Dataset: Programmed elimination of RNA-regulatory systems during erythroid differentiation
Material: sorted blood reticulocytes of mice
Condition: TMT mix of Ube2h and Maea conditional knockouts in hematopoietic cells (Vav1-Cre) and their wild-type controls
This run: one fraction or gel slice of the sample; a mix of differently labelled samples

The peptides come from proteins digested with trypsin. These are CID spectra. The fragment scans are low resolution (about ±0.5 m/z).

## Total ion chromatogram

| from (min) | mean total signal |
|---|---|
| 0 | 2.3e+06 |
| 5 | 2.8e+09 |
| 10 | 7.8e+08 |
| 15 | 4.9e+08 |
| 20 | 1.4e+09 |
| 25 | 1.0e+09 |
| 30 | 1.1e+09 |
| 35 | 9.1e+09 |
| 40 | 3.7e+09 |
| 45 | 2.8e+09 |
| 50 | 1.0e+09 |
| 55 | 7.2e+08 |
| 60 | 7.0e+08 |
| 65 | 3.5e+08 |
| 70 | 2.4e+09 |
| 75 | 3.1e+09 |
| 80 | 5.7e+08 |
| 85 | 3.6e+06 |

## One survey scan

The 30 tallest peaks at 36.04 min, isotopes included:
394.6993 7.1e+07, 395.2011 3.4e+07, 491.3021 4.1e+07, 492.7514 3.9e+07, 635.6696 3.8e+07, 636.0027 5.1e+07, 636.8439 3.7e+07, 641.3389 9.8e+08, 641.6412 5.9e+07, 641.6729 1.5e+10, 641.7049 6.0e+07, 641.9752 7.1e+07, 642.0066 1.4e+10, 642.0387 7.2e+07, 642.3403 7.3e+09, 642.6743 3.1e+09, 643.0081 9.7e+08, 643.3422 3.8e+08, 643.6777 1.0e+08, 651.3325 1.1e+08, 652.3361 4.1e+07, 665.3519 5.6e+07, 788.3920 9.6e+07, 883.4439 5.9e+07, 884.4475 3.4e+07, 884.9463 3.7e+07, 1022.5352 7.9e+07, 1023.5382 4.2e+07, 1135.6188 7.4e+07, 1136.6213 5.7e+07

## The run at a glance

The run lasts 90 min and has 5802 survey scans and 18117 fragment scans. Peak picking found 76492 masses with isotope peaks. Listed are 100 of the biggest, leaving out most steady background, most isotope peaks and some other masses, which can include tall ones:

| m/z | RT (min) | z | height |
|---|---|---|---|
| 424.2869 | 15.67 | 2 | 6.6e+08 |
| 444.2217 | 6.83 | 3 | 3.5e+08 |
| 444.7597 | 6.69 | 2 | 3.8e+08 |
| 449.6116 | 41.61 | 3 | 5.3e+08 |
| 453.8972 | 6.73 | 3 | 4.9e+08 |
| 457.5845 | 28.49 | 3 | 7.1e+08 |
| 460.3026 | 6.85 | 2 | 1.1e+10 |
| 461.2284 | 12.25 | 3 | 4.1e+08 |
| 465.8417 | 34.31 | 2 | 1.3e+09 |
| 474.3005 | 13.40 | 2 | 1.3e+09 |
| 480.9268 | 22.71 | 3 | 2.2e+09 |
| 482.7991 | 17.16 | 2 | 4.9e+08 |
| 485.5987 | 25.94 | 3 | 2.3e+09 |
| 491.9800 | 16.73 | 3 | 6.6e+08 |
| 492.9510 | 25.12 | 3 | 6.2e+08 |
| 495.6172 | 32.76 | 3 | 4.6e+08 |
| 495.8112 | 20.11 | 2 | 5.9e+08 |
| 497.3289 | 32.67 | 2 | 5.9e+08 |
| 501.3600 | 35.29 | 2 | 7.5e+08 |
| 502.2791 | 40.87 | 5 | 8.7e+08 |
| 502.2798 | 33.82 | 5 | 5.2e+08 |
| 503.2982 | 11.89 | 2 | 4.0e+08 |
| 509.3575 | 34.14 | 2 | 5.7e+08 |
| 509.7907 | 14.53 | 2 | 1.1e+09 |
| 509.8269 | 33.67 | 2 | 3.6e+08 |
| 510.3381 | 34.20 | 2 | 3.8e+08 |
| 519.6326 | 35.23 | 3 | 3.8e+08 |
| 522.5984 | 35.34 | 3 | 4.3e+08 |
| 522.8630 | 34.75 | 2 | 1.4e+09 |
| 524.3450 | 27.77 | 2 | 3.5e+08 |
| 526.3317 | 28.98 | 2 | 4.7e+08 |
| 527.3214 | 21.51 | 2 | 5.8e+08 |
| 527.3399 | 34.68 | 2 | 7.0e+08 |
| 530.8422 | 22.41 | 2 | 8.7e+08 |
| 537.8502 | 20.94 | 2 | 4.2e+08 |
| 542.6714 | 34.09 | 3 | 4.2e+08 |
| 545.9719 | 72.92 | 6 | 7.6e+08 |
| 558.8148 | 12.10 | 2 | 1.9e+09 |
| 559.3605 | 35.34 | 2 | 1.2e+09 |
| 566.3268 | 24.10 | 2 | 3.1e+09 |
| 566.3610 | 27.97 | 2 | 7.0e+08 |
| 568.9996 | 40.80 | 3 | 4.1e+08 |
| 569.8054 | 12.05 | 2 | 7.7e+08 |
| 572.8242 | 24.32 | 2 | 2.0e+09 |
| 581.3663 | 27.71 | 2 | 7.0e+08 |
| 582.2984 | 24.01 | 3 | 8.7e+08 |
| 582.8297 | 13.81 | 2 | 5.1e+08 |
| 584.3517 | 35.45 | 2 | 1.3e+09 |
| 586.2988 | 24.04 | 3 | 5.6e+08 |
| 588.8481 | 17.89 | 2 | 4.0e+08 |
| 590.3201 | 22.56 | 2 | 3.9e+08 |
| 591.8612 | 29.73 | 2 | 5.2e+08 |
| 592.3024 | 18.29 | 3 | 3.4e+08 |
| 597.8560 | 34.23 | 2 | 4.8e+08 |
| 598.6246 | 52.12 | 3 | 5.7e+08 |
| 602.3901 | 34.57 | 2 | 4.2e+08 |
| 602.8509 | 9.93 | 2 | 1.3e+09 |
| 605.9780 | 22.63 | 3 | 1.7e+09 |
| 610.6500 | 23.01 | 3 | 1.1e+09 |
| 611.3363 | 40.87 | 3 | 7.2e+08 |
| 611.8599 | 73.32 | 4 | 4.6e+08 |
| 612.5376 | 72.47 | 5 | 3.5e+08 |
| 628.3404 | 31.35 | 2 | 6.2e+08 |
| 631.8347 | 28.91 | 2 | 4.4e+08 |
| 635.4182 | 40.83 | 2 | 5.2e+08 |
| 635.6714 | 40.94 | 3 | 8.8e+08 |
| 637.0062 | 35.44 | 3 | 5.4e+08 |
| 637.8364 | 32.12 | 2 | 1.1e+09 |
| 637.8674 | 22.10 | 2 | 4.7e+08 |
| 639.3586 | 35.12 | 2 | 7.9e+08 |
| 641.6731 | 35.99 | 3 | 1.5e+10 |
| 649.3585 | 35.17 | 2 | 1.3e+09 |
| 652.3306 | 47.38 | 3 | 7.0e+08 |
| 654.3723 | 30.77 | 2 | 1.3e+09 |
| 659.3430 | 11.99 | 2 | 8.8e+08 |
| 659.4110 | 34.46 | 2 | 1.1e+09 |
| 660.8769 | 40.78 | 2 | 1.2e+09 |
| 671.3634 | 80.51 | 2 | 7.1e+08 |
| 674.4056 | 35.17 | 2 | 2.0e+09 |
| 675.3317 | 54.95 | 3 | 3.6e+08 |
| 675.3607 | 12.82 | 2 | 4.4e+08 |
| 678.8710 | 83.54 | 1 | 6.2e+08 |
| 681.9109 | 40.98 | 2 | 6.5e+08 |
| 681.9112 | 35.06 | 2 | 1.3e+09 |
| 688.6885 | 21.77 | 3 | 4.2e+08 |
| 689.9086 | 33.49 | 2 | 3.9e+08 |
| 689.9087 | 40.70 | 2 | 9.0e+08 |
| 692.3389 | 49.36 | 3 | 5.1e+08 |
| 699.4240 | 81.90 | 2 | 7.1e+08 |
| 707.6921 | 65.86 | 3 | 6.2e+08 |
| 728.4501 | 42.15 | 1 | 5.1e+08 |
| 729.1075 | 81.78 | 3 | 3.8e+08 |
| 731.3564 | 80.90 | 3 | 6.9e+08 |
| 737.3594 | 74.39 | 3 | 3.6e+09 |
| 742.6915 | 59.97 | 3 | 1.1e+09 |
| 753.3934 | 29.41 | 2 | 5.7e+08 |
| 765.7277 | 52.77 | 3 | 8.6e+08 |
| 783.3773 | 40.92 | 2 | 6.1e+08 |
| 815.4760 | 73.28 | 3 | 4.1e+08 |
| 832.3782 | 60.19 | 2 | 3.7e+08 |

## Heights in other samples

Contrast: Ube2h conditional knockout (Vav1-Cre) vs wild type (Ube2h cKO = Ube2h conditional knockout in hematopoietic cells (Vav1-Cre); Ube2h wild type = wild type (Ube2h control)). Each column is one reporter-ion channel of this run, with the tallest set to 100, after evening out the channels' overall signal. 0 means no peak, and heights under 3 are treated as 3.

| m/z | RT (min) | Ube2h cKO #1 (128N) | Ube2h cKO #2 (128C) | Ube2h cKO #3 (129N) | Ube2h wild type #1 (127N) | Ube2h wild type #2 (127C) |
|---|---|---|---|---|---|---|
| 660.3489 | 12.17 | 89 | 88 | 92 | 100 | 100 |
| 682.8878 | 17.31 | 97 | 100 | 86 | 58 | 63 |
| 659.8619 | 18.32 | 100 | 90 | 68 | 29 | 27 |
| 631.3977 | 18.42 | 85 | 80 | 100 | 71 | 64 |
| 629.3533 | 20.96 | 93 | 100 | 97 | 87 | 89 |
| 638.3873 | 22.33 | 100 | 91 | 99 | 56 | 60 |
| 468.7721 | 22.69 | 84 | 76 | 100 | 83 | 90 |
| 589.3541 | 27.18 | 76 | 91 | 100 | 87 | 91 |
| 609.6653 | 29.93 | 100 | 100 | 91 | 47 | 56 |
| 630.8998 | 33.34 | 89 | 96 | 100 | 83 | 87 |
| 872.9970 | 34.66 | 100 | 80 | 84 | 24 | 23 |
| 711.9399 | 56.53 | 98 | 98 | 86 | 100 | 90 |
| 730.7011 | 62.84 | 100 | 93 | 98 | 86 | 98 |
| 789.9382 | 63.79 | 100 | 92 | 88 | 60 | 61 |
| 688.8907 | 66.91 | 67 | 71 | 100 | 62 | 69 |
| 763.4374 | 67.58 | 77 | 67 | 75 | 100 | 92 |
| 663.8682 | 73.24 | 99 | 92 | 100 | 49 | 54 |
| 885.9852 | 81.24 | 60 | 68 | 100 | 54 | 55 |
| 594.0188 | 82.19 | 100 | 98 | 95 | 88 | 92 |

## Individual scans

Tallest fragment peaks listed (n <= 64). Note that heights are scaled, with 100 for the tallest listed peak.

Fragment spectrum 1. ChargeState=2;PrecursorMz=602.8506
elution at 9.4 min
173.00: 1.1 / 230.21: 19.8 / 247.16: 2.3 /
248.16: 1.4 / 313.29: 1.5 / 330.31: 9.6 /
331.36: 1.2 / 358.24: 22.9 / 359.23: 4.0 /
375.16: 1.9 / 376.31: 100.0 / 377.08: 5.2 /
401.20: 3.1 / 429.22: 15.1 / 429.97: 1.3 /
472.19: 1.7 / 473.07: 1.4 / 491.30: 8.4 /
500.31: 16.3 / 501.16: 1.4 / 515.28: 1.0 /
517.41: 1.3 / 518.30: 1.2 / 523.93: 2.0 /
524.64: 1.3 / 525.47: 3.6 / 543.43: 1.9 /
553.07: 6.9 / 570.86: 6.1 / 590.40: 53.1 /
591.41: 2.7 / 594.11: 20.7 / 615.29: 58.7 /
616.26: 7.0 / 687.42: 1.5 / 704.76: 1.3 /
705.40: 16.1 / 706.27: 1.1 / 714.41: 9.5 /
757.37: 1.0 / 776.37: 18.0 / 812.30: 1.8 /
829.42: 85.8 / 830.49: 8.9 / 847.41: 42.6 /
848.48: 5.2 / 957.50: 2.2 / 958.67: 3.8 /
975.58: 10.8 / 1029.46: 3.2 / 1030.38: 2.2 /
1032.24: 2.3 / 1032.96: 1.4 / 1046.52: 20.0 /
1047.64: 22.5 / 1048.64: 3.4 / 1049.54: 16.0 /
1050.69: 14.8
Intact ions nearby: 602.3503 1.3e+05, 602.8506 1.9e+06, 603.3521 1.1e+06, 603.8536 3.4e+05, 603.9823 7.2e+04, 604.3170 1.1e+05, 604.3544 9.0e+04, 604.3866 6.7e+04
What each peak is:
- y1+ +K(tmt), 376.31
- y2+ +D, 491.30
- y3+ +V, 590.40
- y4+ +D, 705.40
- y5+ +A, 776.37
- y6+ +A, 847.41
- b1+ +(tmt)-Q, 358.24
- b2+ +A, 429.22
- b3+ +A, 500.31
- b4+ +D, 615.29
- b5+ +V, 714.41
- b6+ +D, 829.42
- a1+, 330.31
- a2+, 401.20
- p-H2O++, 594.11
- b3+ 13C, 501.16
- y3+ 13C, 591.41
- b4+ 13C, 616.26
- y4+ 13C, 706.27
- b6+ 13C, 830.49
- y6+ 13C, 848.48
What it could be:
1. (tmt)-QAADVDK(tmt) [99%]

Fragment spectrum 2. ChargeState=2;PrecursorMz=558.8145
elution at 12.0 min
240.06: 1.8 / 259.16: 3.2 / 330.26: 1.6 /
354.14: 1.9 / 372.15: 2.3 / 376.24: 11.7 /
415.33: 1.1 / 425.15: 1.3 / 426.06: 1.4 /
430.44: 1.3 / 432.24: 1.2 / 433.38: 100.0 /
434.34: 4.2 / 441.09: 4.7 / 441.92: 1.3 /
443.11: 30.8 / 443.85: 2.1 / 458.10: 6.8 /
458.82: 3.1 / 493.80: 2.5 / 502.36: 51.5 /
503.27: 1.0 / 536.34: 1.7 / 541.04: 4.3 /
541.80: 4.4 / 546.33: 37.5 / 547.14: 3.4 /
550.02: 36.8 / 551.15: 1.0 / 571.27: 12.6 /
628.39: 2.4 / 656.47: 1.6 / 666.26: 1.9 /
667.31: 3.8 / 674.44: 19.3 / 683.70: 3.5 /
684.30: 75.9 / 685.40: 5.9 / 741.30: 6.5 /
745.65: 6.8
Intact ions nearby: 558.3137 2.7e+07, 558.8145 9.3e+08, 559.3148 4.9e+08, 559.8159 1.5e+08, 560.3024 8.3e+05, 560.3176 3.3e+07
What each peak is:
- y1+ +K(tmt), 376.24
- y2+ +G, 433.38
- y3+ +I, 546.33
- y4+ +Q, 674.44
- y7++ +GNA, 458.82
- y8++ +S, 502.36
- b4+, 372.15
- b5+ +A, 443.11
- b6+ +Q, 571.27
- b7+ +I, 684.30
- b8+ +G, 741.30
- b7-NH3+, 667.31
- p-H2O++, 550.02
- y2+ 13C, 434.34
- y3+ 13C, 547.14
- b7+ 13C, 685.40
What it could be:
1. (ac)-ASGNAQIGK(tmt) [99%]

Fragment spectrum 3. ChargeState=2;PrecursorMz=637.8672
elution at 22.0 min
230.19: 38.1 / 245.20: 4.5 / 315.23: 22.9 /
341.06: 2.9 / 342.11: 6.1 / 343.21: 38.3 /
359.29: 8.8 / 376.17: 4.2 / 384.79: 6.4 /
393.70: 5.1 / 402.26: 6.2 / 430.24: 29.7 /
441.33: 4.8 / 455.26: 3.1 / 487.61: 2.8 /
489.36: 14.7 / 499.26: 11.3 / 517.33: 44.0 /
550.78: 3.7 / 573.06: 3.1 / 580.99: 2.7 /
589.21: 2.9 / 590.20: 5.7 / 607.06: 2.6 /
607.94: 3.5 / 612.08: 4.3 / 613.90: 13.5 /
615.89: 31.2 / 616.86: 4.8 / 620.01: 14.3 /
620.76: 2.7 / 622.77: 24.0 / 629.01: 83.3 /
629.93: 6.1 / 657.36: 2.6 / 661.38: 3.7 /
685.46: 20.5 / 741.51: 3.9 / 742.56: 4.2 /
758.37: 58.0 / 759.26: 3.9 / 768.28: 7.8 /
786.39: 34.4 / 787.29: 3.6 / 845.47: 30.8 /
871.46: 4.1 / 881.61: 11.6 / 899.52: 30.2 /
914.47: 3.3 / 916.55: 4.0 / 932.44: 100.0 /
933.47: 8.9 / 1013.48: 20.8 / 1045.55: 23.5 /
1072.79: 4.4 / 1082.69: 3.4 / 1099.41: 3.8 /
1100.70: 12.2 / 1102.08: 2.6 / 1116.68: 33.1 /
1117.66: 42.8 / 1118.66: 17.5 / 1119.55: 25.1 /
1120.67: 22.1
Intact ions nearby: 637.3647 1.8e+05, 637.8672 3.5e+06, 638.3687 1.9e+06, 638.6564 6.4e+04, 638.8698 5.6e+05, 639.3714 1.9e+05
What each peak is:
- y3+ +NSR, 376.17
- y5+ +TL, 590.20
- y6+ +A, 661.38
- y7+ +P, 758.37
- y8+ +S, 845.47
- y9+ +S, 932.44
- b1+ +(tmt)-L, 343.21
- b2+ +S, 430.24
- b3+ +S, 517.33
- b5+ +PA, 685.46
- b6+ +T, 786.39
- b7+ +L, 899.52
- b8+ +N, 1013.48
- b9+ +S, 1100.70
- y9-H2O+, 914.47
- b3-H2O+, 499.26
- b7-H2O+, 881.61
- b9-H2O+, 1082.69
- a1+, 315.23
- a2+, 402.26
- a5+, 657.36
- a7+, 871.46
- a3+ or y4+, 489.36
- p-H2O++, 629.01
- y7+ 13C, 759.26
- b6+ 13C, 787.29
- y9+ 13C, 933.47
What it could be:
1. (tmt)-LSSPATLNSR [99%]

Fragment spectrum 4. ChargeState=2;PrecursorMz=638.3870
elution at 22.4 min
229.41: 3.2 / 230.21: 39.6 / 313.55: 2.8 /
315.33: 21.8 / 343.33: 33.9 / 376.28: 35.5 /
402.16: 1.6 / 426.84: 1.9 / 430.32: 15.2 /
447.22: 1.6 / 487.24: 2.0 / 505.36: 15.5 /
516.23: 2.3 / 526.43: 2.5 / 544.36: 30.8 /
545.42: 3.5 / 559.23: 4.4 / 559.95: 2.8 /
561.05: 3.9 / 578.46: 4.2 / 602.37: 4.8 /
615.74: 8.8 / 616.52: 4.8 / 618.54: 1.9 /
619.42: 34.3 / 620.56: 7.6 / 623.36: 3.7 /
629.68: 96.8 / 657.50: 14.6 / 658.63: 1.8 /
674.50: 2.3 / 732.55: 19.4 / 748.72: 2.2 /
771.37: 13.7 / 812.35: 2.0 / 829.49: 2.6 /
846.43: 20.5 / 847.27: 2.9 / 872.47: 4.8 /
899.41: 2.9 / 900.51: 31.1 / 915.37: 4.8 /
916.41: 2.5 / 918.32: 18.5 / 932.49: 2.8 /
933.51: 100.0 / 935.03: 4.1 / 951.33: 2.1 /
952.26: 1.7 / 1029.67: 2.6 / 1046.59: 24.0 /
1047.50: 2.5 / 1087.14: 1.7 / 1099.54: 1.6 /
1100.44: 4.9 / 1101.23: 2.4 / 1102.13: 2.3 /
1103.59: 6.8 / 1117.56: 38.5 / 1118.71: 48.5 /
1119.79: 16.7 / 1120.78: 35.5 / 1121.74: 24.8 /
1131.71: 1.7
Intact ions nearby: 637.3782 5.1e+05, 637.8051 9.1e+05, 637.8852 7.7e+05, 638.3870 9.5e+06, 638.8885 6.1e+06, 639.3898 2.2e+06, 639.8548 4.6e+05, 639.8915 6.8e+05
What each peak is:
- y1+ +K(tmt), 376.28
- y2+ +E, 505.36
- y3+ +N, 619.42
- y4+ +I, 732.55
- y5+ +N, 846.43
- y6+ +S, 933.51
- b1+ +(tmt)-I, 343.33
- b2+ +S, 430.32
- b3+ +N, 544.36
- b4+ +I, 657.50
- b5+ +N, 771.37
- b6+ +E, 900.51
- y3-NH3+, 602.37
- y5-NH3+, 829.49
- b3-H2O+, 526.43
- a1+, 315.33
- p-H2O++, 629.68
- b3+ 13C, 545.42
- y3+ 13C, 620.56
- b4+ 13C, 658.63
- y5+ 13C, 847.27
What it could be:
1. (tmt)-ISNINEK(tmt) [99%]

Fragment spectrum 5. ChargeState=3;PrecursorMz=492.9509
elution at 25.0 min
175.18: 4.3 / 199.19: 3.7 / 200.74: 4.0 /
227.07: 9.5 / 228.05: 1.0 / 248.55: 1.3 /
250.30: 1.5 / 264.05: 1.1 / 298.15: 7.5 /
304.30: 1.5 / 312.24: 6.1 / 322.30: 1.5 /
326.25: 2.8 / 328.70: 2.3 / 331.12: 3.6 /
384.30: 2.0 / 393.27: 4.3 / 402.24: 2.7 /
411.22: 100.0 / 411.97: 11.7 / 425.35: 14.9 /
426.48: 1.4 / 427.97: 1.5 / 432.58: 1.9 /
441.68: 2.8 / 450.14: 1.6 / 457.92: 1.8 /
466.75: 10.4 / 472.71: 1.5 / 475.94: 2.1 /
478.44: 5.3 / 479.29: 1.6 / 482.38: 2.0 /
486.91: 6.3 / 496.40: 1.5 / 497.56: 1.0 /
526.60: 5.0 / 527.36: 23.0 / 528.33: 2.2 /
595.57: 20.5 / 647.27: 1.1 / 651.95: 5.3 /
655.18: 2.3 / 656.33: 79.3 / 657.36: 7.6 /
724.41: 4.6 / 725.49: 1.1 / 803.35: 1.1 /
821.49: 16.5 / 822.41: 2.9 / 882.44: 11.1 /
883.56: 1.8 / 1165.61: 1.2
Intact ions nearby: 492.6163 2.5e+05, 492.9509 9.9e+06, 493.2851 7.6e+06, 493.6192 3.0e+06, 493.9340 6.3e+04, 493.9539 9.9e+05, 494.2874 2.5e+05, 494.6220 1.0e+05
What each peak is:
- y1+ +R, 175.18
- y2+ +H, 312.24
- y3+ +I, 425.35
- y5+ +VA, 595.57
- y5++, 298.15
- y6+ +E, 724.41
- y7+ +P, 821.49
- y7++, 411.22
- y8++ +E, 475.94
- b1+ +(tmt)-T, 331.12
- b3+ +PV, 527.36
- b4+ +E, 656.33
- b6+ +PE, 882.44
- b6++, 441.68
- b10++, 651.95
- y4-H2O+, 478.44
- y7-H2O++, 402.24
- y8-H2O++, 466.75
- b7-H2O++, 482.38
- y3+ 13C, 426.48
- y4-H2O+ 13C, 479.29
- b3+ 13C, 528.33
- b4+ 13C, 657.36
- y6+ 13C, 725.49
- y7+ 13C, 822.41
- b6+ 13C, 883.56
What it could be:
1. (tmt)-TPVEPEVAIHR [99%]

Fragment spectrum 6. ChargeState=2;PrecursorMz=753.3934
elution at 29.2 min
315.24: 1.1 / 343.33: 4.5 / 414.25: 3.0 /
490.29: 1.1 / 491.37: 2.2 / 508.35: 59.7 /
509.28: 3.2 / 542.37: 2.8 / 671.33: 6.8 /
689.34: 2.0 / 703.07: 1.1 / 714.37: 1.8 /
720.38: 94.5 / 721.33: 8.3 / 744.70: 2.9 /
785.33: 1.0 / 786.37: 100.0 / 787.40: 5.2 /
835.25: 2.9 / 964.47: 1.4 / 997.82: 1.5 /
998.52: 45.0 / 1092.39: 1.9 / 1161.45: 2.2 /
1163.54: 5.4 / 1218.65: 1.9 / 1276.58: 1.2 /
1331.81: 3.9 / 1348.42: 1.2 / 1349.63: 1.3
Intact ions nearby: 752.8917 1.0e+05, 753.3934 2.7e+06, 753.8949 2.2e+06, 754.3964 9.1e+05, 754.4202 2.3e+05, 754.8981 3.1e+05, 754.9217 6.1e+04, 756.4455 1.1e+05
What each peak is:
- y4+, 508.35
- y6+ +PD, 720.38
- y7+ +D, 835.25
- y10+ +AQE, 1163.54
- b1+ +(tmt)-L, 343.33
- b2+ +A, 414.25
- b3+ +Q, 542.37
- b4+ +E, 671.33
- b5+ +D, 786.37
- b7+ +PD, 998.52
- b8+ +Y, 1161.45
- b9+ +G, 1218.65
- b10+ +L, 1331.81
- y4-NH3+, 491.37
- a1+, 315.24
- p-H2O++, 744.70
- y4+ 13C, 509.28
- y6+ 13C, 721.33
- b5+ 13C, 787.40
What it could be:
1. (tmt)-LAQEDPDYGLR [99%]

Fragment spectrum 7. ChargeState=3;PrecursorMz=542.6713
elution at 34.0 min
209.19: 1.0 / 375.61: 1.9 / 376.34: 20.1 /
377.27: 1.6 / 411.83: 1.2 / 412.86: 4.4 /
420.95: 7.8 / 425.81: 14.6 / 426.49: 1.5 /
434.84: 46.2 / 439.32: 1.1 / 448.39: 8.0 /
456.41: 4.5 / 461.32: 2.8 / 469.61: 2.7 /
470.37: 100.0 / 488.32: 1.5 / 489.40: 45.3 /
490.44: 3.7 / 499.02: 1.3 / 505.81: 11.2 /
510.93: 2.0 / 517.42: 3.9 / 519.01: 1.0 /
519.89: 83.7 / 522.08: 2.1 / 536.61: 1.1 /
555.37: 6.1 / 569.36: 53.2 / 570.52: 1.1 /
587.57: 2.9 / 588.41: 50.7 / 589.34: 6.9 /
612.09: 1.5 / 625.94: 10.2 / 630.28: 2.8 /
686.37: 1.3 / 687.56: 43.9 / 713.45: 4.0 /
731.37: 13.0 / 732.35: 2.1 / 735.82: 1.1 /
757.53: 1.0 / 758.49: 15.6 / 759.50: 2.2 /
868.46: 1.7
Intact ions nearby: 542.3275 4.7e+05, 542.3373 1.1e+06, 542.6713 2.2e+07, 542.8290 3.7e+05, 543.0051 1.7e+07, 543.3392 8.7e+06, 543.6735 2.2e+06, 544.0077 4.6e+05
What each peak is:
- y1+ +K(tmt), 376.34
- y2+ +I, 489.40
- y3+ +V, 588.41
- y4+ +V, 687.56
- y5+ +A, 758.49
- y6++ +H, 448.39
- y8++ +IT, 555.37
- b3+ +(tmt)-GTE, 517.42
- b4+ +I, 630.28
- b5+ +T, 731.37
- b6++ +H, 434.84
- b7++ +A, 470.37
- b8++ +V, 519.89
- b9++ +V, 569.36
- b10++ +I, 625.94
- b5-H2O+, 713.45
- b6-H2O++, 425.81
- b7-H2O++, 461.32
- b8-H2O++, 510.93
- y1+ 13C, 377.27
- y2+ 13C, 490.44
- y3+ 13C, 589.34
- b5+ 13C, 732.35
- y5+ 13C, 759.50
What it could be:
1. (tmt)-GTEITHAVVIK(tmt) [99%]

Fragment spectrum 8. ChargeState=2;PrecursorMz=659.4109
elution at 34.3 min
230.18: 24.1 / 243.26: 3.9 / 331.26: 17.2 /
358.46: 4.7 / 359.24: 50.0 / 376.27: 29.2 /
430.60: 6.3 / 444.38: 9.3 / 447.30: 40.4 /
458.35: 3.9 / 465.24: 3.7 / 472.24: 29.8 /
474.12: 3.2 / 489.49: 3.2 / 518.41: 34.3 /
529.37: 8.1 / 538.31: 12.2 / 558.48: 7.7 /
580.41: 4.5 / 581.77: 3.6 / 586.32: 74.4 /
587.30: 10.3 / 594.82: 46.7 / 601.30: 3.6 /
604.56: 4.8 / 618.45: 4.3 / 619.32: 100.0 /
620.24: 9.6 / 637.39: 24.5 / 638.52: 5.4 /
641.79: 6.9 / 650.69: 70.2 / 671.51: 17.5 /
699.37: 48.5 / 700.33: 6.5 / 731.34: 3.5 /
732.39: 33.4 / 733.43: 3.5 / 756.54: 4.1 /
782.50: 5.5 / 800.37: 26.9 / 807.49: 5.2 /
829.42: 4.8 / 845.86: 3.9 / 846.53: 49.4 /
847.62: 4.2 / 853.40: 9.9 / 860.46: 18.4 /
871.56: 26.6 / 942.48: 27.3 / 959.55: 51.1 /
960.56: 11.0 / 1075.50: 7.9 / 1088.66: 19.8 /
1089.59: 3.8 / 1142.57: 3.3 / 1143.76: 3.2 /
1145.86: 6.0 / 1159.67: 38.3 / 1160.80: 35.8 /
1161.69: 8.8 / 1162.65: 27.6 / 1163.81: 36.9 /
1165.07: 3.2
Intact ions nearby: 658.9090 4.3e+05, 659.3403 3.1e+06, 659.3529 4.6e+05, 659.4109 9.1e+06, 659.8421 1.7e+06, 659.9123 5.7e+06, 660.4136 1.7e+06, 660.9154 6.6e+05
What each peak is:
- y1+ +K(tmt), 376.27
- y2+ +A, 447.30
- y3+ +A, 518.41
- y4+ +T, 619.32
- y5+ +I, 732.39
- y6+ +N, 846.53
- y7+ +L, 959.55
- b1+ +(tmt)-E, 359.24
- b2+ +L, 472.24
- b3+ +N, 586.32
- b4+ +I, 699.37
- b5+ +T, 800.37
- b6+ +A, 871.56
- b7+ +A, 942.48
- y4-H2O+, 601.30
- y6-NH3+, 829.42
- b5-H2O+, 782.50
- b6-H2O+, 853.40
- a1+, 331.26
- a2+, 444.38
- p-H2O++, 650.69
- b3+ 13C, 587.30
- y4+ 13C, 620.24
- b4+ 13C, 700.33
- y5+ 13C, 733.43
- y6+ 13C, 847.62
- y7+ 13C, 960.56
What it could be:
1. (tmt)-ELNITAAK(tmt) [99%]

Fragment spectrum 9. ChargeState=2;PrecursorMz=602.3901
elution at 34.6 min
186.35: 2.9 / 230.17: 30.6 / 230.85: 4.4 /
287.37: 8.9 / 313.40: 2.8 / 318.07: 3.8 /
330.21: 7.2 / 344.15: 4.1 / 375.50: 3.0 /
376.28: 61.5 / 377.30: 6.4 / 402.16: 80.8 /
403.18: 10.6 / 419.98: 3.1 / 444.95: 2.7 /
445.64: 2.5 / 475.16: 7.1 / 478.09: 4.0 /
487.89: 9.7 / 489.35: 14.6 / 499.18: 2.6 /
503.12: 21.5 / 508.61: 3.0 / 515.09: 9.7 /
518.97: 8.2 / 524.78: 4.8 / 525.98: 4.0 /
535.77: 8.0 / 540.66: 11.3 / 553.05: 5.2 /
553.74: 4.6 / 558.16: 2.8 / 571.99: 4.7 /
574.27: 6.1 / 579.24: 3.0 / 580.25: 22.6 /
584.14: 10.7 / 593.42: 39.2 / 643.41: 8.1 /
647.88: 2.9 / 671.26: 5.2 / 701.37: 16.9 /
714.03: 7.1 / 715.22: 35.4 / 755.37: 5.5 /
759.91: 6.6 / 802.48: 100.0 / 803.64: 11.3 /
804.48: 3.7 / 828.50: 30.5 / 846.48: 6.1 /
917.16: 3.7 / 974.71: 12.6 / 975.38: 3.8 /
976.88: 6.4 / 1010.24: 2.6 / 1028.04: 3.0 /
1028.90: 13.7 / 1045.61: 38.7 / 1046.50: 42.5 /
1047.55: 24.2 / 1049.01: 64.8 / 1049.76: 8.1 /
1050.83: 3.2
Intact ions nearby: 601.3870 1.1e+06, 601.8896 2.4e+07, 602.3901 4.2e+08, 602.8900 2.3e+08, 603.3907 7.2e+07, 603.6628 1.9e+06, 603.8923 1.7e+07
What each peak is:
- y1+ +K(tmt), 376.28
- y2+ +L, 489.35
- y4+ +VL, 701.37
- y5+ +T, 802.48
- b1+ +(tmt)-G, 287.37
- b2+ +D, 402.16
- b3+ +T, 503.12
- b5+ +VL, 715.22
- b6+ +L, 828.50
- a3+, 475.16
- a4+, 574.27
- p-H2O++, 593.42
- y1+ 13C, 377.30
- b2+ 13C, 403.18
- y5+ 13C, 803.64
What it could be:
1. (tmt)-GDTVLLK(tmt) [85%]

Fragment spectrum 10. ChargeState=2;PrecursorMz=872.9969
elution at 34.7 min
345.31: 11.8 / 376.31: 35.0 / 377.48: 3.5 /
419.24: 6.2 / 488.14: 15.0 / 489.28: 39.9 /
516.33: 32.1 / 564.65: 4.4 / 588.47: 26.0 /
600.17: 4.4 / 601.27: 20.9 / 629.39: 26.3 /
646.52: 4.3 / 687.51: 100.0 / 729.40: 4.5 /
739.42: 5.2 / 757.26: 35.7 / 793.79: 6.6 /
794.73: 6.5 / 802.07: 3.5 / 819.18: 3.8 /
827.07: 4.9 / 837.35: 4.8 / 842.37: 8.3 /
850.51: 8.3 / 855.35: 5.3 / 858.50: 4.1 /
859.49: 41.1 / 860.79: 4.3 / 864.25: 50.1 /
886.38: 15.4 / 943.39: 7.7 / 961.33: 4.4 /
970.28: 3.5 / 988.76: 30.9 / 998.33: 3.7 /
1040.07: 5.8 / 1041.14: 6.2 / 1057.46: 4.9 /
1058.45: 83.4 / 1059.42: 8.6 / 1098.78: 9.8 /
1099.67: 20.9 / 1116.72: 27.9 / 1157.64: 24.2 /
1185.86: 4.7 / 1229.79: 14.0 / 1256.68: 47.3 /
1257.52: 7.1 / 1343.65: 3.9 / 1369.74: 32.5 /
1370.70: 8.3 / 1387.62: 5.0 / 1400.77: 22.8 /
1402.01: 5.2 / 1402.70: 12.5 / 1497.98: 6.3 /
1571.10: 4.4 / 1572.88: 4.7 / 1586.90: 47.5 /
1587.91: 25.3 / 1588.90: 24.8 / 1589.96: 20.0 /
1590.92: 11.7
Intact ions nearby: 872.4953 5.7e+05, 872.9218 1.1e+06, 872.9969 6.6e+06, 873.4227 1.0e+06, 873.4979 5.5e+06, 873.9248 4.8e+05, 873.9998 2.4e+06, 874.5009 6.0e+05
What each peak is:
- y1+ +K(tmt), 376.31
- y2+ +L, 489.28
- y3+ +V, 588.47
- y4+ +V, 687.51
- y6+ +GD, 859.49
- y7+ +E, 988.76
- y8+ +Q, 1116.72
- y9+ +I, 1229.79
- y11+ +GN, 1400.77
- b1+ +(tmt)-D, 345.31
- b3+ +GN, 516.33
- b4+ +I, 629.39
- b5+ +Q, 757.26
- b6+ +E, 886.38
- b7+ +G, 943.39
- b8+ +D, 1058.45
- b9+ +V, 1157.64
- b10+ +V, 1256.68
- b11+ +L, 1369.74
- y8-NH3+, 1099.67
- b5-H2O+, 739.42
- a4+, 601.27
- a5+, 729.40
- a6+, 858.50
- p-H2O++, 864.25
- y1+ 13C, 377.48
- b8+ 13C, 1059.42
- b10+ 13C, 1257.52
- b11+ 13C, 1370.70
What it could be:
1. (tmt)-DGNIQEGDVVLK(tmt) [99%]

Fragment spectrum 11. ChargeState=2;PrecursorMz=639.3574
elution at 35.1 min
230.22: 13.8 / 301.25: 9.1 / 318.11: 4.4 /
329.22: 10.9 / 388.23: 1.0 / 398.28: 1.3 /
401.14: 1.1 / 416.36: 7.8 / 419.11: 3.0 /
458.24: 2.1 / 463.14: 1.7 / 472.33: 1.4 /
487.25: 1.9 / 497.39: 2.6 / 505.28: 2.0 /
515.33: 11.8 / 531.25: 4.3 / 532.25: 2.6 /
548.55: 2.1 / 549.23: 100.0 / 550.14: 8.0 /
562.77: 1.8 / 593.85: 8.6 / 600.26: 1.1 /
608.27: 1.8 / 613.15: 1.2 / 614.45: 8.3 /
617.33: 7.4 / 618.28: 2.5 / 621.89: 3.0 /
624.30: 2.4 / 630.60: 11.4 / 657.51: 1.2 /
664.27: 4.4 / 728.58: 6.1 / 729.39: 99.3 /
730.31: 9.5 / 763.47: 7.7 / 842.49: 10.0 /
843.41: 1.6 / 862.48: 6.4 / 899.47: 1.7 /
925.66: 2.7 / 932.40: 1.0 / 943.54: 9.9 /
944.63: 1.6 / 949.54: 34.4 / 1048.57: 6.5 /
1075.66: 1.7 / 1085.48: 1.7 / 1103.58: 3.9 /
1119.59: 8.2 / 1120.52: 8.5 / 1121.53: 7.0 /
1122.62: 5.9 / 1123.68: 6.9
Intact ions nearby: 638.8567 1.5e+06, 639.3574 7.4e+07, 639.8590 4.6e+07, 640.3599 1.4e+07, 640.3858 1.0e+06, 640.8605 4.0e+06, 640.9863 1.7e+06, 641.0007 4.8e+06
What each peak is:
- y4+, 549.23
- y5+ +D, 664.27
- y6+ +V, 763.47
- y7+ +V, 862.48
- y8+ +S, 949.54
- b1+ +(tmt)-V, 329.22
- b2+ +S, 416.36
- b3+ +V, 515.33
- b4+ +V, 614.45
- b5+ +D, 729.39
- b6+ +L, 842.49
- b7+ +T, 943.54
- b8+ +C(cam), 1103.58
- y2-NH3+, 318.11
- y3-NH3+, 419.11
- y4-H2O+, 531.25
- b2-H2O+, 398.28
- b3-H2O+, 497.39
- b7-H2O+, 925.66
- a1+, 301.25
- a2+, 388.23
- p-H2O++, 630.60
- y4+ 13C, 550.14
- b5+ 13C, 730.31
- b6+ 13C, 843.41
- b7+ 13C, 944.63
What it could be:
1. (tmt)-VSVVDLTC(cam)R [99%]

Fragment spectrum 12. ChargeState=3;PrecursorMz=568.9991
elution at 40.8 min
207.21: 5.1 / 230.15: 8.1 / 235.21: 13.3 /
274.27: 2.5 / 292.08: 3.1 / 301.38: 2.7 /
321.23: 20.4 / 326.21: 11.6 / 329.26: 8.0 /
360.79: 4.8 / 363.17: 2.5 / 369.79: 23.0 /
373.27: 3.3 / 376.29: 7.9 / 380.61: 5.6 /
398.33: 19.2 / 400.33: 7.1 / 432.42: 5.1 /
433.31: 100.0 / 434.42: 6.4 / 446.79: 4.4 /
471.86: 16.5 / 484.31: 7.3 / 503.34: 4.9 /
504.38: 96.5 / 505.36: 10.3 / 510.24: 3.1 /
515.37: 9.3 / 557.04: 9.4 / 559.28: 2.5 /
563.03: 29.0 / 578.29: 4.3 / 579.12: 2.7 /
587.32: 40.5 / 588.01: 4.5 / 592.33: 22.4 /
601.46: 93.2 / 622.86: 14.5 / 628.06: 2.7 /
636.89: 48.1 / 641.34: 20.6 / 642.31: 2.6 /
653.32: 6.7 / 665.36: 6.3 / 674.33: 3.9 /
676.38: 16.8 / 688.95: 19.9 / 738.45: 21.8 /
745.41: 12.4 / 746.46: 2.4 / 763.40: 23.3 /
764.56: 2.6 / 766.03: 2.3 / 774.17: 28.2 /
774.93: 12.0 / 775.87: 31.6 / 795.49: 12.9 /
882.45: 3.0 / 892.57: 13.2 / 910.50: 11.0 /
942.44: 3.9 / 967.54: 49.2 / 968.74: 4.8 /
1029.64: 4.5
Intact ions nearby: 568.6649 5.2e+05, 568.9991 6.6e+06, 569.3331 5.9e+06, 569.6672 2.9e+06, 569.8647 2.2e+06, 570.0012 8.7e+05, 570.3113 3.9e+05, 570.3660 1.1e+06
What each peak is:
- y1+ +K(tmt), 376.29
- y2+ +G, 433.31
- y3+ +A, 504.38
- y4+ +H, 641.34
- y4++, 321.23
- y5+ +P, 738.45
- y5++, 369.79
- y6+ +G, 795.49
- y6++, 398.33
- y7+ +F, 942.44
- y7++, 471.86
- y8+ +S, 1029.64
- y8++, 515.37
- y10++ +YI, 653.32
- y11++ +A, 688.95
- b1+ +(tmt)-V, 329.26
- b2+ +A, 400.33
- b4+ +YI, 676.38
- b5+ +S, 763.40
- b6+ +F, 910.50
- b7+ +G, 967.54
- b7++, 484.31
- b9++ +PH, 601.46
- b10++ +A, 636.89
- b11++ +G, 665.36
- b5-H2O+, 745.41
- b6-H2O++, 446.79
- b9-H2O++, 592.33
- y2+ 13C, 434.42
- y3+ 13C, 505.36
- y4+ 13C, 642.31
- b5-H2O+ 13C, 746.46
- b5+ 13C, 764.56
What it could be:
1. (tmt)-VAYISFGPHAGK(tmt) [99%]

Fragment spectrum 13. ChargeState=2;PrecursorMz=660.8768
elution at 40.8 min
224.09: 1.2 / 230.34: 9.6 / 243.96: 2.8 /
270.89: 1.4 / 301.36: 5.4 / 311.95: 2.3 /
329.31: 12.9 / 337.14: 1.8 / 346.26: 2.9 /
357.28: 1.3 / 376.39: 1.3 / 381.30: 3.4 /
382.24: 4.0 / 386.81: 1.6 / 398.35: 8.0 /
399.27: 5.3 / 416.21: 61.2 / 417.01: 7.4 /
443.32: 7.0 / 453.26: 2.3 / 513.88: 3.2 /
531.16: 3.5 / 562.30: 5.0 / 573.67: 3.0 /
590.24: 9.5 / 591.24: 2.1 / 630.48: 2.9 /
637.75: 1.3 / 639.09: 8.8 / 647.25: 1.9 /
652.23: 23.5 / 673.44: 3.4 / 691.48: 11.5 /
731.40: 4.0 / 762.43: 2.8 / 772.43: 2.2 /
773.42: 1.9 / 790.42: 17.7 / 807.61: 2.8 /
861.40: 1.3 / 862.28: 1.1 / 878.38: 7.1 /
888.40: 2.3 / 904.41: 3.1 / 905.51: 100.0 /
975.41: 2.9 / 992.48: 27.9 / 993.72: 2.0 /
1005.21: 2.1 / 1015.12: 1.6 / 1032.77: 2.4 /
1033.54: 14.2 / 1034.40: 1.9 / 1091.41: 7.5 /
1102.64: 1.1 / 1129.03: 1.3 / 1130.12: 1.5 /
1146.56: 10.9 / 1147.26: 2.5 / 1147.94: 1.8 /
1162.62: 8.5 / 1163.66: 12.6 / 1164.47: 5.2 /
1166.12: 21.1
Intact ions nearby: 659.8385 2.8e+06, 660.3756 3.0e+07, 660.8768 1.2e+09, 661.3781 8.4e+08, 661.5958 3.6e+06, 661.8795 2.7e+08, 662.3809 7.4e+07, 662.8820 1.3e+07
What each peak is:
- y3+ +QIR, 416.21
- y4+ +D, 531.16
- y6+ +TV, 731.40
- y7+ +F, 878.38
- y8+ +N, 992.48
- b1+ +(tmt)-V, 329.31
- b2+ +N, 443.32
- b3+ +F, 590.24
- b4+ +T, 691.48
- b5+ +V, 790.42
- b6+ +D, 905.51
- b7+ +Q, 1033.54
- b8+ +I, 1146.56
- y3-H2O+, 398.35
- y8-NH3+, 975.41
- b4-H2O+, 673.44
- b5-H2O+, 772.43
- b6-NH3+, 888.40
- a1+, 301.36
- a3+, 562.30
- a5+, 762.43
- y3+ 13C, 417.01
- b3+ 13C, 591.24
- b7+ 13C, 1034.40
What it could be:
1. (tmt)-VNFTVDQIR [99%]

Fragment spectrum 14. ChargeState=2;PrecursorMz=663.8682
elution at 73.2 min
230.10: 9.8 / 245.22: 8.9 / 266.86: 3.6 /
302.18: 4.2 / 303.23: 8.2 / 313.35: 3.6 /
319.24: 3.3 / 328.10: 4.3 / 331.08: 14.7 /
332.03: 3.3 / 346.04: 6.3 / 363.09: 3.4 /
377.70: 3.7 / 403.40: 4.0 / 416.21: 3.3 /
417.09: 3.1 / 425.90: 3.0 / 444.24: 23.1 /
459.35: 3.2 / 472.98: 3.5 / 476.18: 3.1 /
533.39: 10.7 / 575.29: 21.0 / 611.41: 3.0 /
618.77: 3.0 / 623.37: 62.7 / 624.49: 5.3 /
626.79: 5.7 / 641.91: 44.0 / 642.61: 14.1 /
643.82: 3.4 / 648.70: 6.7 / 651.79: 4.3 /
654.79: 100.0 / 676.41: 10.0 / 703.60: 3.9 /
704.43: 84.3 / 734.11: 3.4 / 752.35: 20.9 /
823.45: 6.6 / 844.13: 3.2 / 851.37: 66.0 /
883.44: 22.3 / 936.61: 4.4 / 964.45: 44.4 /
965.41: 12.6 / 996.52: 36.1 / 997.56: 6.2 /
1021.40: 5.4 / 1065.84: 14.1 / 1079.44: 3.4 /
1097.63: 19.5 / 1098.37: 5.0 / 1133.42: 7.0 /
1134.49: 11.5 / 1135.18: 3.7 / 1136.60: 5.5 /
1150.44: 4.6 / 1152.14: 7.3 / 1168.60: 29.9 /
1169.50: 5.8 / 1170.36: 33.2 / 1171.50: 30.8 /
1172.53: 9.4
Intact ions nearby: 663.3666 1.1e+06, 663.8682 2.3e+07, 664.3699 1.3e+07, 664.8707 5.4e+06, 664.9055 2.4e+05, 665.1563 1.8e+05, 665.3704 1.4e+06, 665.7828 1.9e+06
What each peak is:
- y3+ +TSR, 363.09
- y4+ +I, 476.18
- y5+ +F, 623.37
- y6+ +E, 752.35
- y7+ +M, 883.44
- y8+ +L, 996.52
- b1+ +(tmt)-T, 331.08
- b2+ +L, 444.24
- b3+ +M, 575.29
- b4+ +E, 704.43
- b5+ +F, 851.37
- b6+ +I, 964.45
- y3-NH3+, 346.04
- b8-H2O+, 1134.49
- a1+, 303.23
- a2+, 416.21
- a4+, 676.41
- a5+, 823.45
- p-H2O++, 654.79
- y5+ 13C, 624.49
- b6+ 13C, 965.41
- y8+ 13C, 997.56
What it could be:
1. (tmt)-TLMEFITSR [99%]

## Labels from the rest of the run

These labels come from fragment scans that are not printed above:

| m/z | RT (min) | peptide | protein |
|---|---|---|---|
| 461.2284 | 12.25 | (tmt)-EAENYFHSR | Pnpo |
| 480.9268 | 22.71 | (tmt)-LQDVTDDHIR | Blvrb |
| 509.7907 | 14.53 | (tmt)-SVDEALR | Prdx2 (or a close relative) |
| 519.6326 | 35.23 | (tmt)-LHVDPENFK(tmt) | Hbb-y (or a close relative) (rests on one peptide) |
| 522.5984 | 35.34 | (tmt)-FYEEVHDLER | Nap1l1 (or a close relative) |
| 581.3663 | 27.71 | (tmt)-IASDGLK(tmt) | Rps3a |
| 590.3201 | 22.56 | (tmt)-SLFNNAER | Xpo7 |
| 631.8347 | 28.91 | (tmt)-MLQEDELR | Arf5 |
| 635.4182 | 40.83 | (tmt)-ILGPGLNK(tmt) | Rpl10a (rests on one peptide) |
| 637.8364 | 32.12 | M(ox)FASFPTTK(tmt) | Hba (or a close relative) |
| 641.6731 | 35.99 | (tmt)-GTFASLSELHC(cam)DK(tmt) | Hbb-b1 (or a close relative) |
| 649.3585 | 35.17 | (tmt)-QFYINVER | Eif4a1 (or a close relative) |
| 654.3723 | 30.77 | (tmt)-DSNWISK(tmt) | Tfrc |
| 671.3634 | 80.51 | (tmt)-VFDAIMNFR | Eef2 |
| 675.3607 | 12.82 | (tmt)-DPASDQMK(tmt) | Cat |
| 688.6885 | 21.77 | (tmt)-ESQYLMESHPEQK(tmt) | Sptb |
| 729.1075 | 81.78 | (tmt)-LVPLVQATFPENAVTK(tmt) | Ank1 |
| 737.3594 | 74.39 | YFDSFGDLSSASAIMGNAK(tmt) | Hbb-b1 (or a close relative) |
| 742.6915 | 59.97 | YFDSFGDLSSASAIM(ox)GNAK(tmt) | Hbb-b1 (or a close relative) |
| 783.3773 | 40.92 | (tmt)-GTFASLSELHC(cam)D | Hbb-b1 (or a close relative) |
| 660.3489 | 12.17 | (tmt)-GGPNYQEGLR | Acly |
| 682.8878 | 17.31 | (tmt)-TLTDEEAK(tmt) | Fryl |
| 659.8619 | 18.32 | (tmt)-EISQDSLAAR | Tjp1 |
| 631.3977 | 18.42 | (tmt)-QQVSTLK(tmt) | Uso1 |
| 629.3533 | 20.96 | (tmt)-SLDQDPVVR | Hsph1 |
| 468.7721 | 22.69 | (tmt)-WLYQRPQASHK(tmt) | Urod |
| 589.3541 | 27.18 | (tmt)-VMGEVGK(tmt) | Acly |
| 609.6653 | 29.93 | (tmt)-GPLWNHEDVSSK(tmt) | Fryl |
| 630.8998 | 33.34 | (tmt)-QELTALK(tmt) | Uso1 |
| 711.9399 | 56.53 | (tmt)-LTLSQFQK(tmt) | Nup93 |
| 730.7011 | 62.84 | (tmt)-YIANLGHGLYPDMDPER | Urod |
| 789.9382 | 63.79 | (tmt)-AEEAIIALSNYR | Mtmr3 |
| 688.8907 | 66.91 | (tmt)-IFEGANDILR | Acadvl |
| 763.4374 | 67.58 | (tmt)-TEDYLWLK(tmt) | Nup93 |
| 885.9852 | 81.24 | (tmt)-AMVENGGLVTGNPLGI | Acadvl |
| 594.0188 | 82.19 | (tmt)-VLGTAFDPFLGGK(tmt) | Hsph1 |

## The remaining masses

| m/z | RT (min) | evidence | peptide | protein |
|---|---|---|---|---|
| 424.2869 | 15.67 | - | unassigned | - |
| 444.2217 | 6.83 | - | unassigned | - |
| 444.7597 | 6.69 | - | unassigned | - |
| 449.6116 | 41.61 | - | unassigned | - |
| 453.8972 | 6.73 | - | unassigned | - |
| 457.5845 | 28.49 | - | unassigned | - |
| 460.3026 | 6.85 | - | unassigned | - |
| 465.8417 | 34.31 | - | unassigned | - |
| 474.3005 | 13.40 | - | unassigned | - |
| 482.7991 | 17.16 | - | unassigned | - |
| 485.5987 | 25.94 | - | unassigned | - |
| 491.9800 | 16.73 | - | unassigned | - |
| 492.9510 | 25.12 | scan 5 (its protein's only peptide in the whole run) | (tmt)-TPVEPEVAIHR | Rps20 (rests on one peptide) |
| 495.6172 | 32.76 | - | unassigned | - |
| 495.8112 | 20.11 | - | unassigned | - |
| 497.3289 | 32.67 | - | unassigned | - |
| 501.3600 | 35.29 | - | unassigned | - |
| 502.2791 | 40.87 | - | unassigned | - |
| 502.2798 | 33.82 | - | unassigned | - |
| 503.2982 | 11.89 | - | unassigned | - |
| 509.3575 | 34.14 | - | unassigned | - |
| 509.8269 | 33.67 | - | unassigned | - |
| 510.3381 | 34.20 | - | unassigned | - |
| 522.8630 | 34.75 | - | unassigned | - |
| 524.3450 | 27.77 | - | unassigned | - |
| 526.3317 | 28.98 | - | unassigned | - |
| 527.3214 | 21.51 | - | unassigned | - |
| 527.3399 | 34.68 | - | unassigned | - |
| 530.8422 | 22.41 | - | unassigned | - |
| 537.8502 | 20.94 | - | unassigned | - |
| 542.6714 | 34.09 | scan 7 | (tmt)-GTEITHAVVIK(tmt) | Eif3c (or a close relative) |
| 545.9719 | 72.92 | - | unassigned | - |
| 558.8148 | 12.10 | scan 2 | (ac)-ASGNAQIGK(tmt) | Prdx2 |
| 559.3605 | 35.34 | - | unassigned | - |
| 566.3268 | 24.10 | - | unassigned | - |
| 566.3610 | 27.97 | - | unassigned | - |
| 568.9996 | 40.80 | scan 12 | (tmt)-VAYISFGPHAGK(tmt) | Rpl14 |
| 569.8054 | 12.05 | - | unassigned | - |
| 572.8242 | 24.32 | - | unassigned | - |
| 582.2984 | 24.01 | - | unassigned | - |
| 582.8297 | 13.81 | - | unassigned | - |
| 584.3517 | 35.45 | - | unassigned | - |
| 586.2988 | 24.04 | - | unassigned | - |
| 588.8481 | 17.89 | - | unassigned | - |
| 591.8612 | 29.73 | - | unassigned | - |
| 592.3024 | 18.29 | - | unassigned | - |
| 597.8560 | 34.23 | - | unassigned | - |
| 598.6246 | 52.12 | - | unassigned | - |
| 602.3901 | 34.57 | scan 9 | (tmt)-GDTVLLK(tmt) | Vcp (or a close relative) |
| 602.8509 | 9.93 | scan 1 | (tmt)-QAADVDK(tmt) | Blvrb |
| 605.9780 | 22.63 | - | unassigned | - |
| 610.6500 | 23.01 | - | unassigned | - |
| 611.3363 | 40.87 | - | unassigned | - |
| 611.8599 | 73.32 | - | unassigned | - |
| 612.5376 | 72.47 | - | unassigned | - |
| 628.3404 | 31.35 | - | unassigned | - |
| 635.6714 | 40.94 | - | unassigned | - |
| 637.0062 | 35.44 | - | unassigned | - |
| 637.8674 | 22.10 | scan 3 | (tmt)-LSSPATLNSR | Trypsin (P00761) of Sus scrofa, a contaminant |
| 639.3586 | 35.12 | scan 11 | (tmt)-VSVVDLTC(cam)R | Gapdh (or a close relative) |
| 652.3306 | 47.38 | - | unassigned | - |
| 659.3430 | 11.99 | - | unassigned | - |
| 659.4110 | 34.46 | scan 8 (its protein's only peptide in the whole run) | (tmt)-ELNITAAK(tmt) | Rps7 (rests on one peptide) |
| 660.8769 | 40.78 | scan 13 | (tmt)-VNFTVDQIR | Eef2 |
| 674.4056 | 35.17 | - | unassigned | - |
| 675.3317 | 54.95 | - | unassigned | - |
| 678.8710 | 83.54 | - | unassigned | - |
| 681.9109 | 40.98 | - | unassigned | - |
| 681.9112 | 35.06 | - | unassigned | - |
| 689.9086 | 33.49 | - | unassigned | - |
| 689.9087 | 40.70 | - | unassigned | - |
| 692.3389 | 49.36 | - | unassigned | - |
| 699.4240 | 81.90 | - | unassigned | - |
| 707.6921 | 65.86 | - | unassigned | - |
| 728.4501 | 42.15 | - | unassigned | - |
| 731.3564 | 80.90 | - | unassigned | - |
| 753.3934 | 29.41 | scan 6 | (tmt)-LAQEDPDYGLR | Cat |
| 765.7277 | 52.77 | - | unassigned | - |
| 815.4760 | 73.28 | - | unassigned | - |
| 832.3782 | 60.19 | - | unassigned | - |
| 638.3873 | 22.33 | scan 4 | (tmt)-ISNINEK(tmt) | Mtmr3 |
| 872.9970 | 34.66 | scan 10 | (tmt)-DGNIQEGDVVLK(tmt) | Tjp1 |
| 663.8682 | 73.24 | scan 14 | (tmt)-TLMEFITSR | Fryl |

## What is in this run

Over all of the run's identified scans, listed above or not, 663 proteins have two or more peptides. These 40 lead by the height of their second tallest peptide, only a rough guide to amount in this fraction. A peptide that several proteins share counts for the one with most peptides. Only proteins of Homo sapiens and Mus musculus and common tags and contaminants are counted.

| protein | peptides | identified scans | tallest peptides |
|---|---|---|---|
| Hemoglobin subunit beta-1 (Hbb-b1, P02088) | 37 | 166 | 1.5e+10 3.6e+09 3.3e+09 |
| Flavin reductase (NADPH) (Blvrb, Q923D2) | 9 | 14 | 2.2e+09 1.3e+09 2.0e+07 |
| Peroxiredoxin-2 (Prdx2, Q61171) | 5 | 8 | 1.9e+09 1.1e+09 9.3e+06 |
| Elongation factor 2 (Eef2, P58252) | 13 | 17 | 1.2e+09 7.1e+08 3.3e+08 |
| Catalase (Cat, P24270) | 7 | 11 | 5.7e+08 4.4e+08 2.1e+07 |
| Hemoglobin subunit alpha (Hba, P01942) | 29 | 42 | 1.1e+09 3.4e+08 3.3e+08 |
| Clathrin heavy chain 1 (Cltc, Q68FD5) | 12 | 14 | 2.3e+08 2.1e+08 6.4e+07 |
| Protein 4.2 (Epb42, P49222) | 4 | 8 | 3.3e+08 1.9e+08 1.4e+08 |
| Spectrin alpha chain, erythrocytic 1 (Spta1, P08032) | 21 | 29 | 1.7e+08 1.6e+08 1.1e+08 |
| Spectrin beta chain, erythrocytic (Sptb, P15508) | 15 | 25 | 4.2e+08 1.6e+08 1.5e+08 |
| Peptidyl-prolyl cis-trans isomerase A (Ppia, P17742) | 5 | 5 | 1.8e+08 1.5e+08 2.2e+07 |
| Heat shock cognate 71 kDa protein (Hspa8, P63017) | 7 | 7 | 4.2e+08 1.3e+08 9.4e+07 |
| Transferrin receptor protein 1 (Tfrc, Q62351) | 13 | 17 | 1.3e+09 1.0e+08 4.3e+07 |
| Carbonic anhydrase 2 (Ca2, P00920) | 10 | 16 | 8.5e+08 1.0e+08 8.0e+07 |
| Exportin-7 (Xpo7, Q9EPK7) | 9 | 15 | 3.9e+08 1.0e+08 7.2e+07 |
| Transitional endoplasmic reticulum ATPase (Vcp, Q01853) | 8 | 9 | 4.2e+08 1.0e+08 1.8e+07 |
| T-complex protein 1 subunit alpha (Tcp1, P11983) | 7 | 9 | 1.3e+08 1.0e+08 1.5e+07 |
| Ankyrin-1 (Ank1, Q02357) | 18 | 23 | 3.8e+08 9.7e+07 3.5e+07 |
| Keratin, type II cytoskeletal 1 (KRT1, P04264, Homo sapiens), a common contaminant | 10 | 13 | 1.4e+08 9.5e+07 5.3e+07 |
| Non-selective voltage-gated ion channel VDAC1 (Vdac1, Q60932) | 3 | 4 | 9.6e+07 9.2e+07 8.1e+07 |
| Glucose-6-phosphate 1-dehydrogenase X (G6pdx, Q00612) | 6 | 7 | 1.0e+08 8.8e+07 1.7e+06 |
| Glutamine--tRNA ligase (Qars1, Q8BML9) | 5 | 6 | 1.0e+08 8.5e+07 2.7e+07 |
| 55 kDa erythrocyte membrane protein (Mpp1, P70290) | 7 | 12 | 1.2e+08 8.4e+07 1.8e+07 |
| Eukaryotic initiation factor 4A-I (Eif4a1, P60843) | 7 | 8 | 1.3e+09 8.3e+07 8.2e+07 |
| Thioredoxin (Txn, P10639) | 3 | 5 | 2.3e+08 7.7e+07 1.2e+07 |
| Keratin, type II cytoskeletal 2 epidermal (KRT2, P35908, Homo sapiens), a common contaminant | 7 | 8 | 7.5e+07 7.5e+07 2.8e+07 |
| Proliferation-associated protein 2G4 (Pa2g4, P50580) | 5 | 7 | 1.2e+08 7.1e+07 1.5e+07 |
| Eukaryotic translation initiation factor 2 subunit 3, X-linked (Eif2s3x, Q9Z0N1) (or a close relative) | 4 | 4 | 1.2e+08 7.1e+07 5.0e+07 |
| ATP synthase peripheral stalk subunit OSCP, mitochondrial (Atp5po, Q9DB20) | 2 | 4 | 2.0e+08 7.1e+07 |
| T-complex protein 1 subunit eta (Cct7, P80313) | 5 | 6 | 2.9e+08 6.1e+07 1.4e+07 |
| Proteasome subunit alpha type-1 (Psma1, Q9R1P4) | 2 | 3 | 1.7e+08 6.0e+07 |
| Peroxiredoxin-1 (Prdx1, P35700) | 4 | 5 | 3.1e+08 5.9e+07 7.6e+06 |
| Eukaryotic translation initiation factor 3 subunit C (Eif3c, Q8R1B4) | 3 | 4 | 4.2e+08 5.7e+07 3.8e+06 |
| Caspase-3 (Casp3, P70677) | 3 | 3 | 1.0e+08 5.7e+07 3.3e+07 |
| Large ribosomal subunit protein eL31 (Rpl31, P62900) | 2 | 2 | 8.3e+07 5.7e+07 |
| Multifunctional protein CAD (Cad, B2RQC6) | 13 | 18 | 9.8e+07 5.6e+07 3.6e+07 |
| Large ribosomal subunit protein uL3 (Rpl3, P27659) | 2 | 6 | 6.3e+07 5.3e+07 |
| Nucleoside diphosphate kinase A (Nme1, P15532) | 3 | 4 | 7.7e+07 5.3e+07 2.8e+07 |
| Alanine--tRNA ligase, cytoplasmic (Aars1, Q8BGQ7) | 7 | 9 | 3.1e+08 5.0e+07 8.8e+06 |
| Stress-induced-phosphoprotein 1 (Stip1, Q60864) | 4 | 4 | 8.7e+07 4.9e+07 2.5e+06 |

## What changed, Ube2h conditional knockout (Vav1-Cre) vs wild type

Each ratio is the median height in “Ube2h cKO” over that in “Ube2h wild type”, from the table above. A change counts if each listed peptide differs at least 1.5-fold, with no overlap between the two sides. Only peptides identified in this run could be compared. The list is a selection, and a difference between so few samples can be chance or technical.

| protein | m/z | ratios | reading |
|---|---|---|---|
| Tight junction protein 1 (Tjp1, P39447) | 872.9970, 659.8619 | 3.6, 3.2 | up in Ube2h cKO |
| FRY like transcription coactivator (Fryl, F8VQ05) | 663.8682, 609.6653, 682.8878 | 1.9, 1.9, 1.6 | up in Ube2h cKO |
| Phosphatidylinositol-3,5-bisphosphate 3-phosphatase MTMR3 (Mtmr3, Q8K296) | 638.3873, 789.9382 | 1.7, 1.52 | up in Ube2h cKO |
| General vesicular transport factor p115 (Uso1, Q9Z1Z0) | 631.3977, 630.8998 | 1.3, 1.1 | no clear difference |
| Very long-chain specific acyl-CoA dehydrogenase, mitochondrial (Acadvl, P50544) | 885.9852, 688.8907 | 1.2, 1.1 | no clear difference |
| Heat shock protein 105 kDa (Hsph1, Q61699) | 629.3533, 594.0188 | 1.1, 1.1 | no clear difference |
| Uroporphyrinogen decarboxylase (Urod, P70697) | 730.7011, 468.7721 | 1.1, 0.97 | no clear difference |
| ATP-citrate synthase (Acly, Q91V92) | 660.3489, 589.3541 | 0.89, 1 | no clear difference |
| Nuclear pore complex protein Nup93 (Nup93, Q8BJ71) | 711.9399, 763.4374 | 1, 0.78 | no clear difference |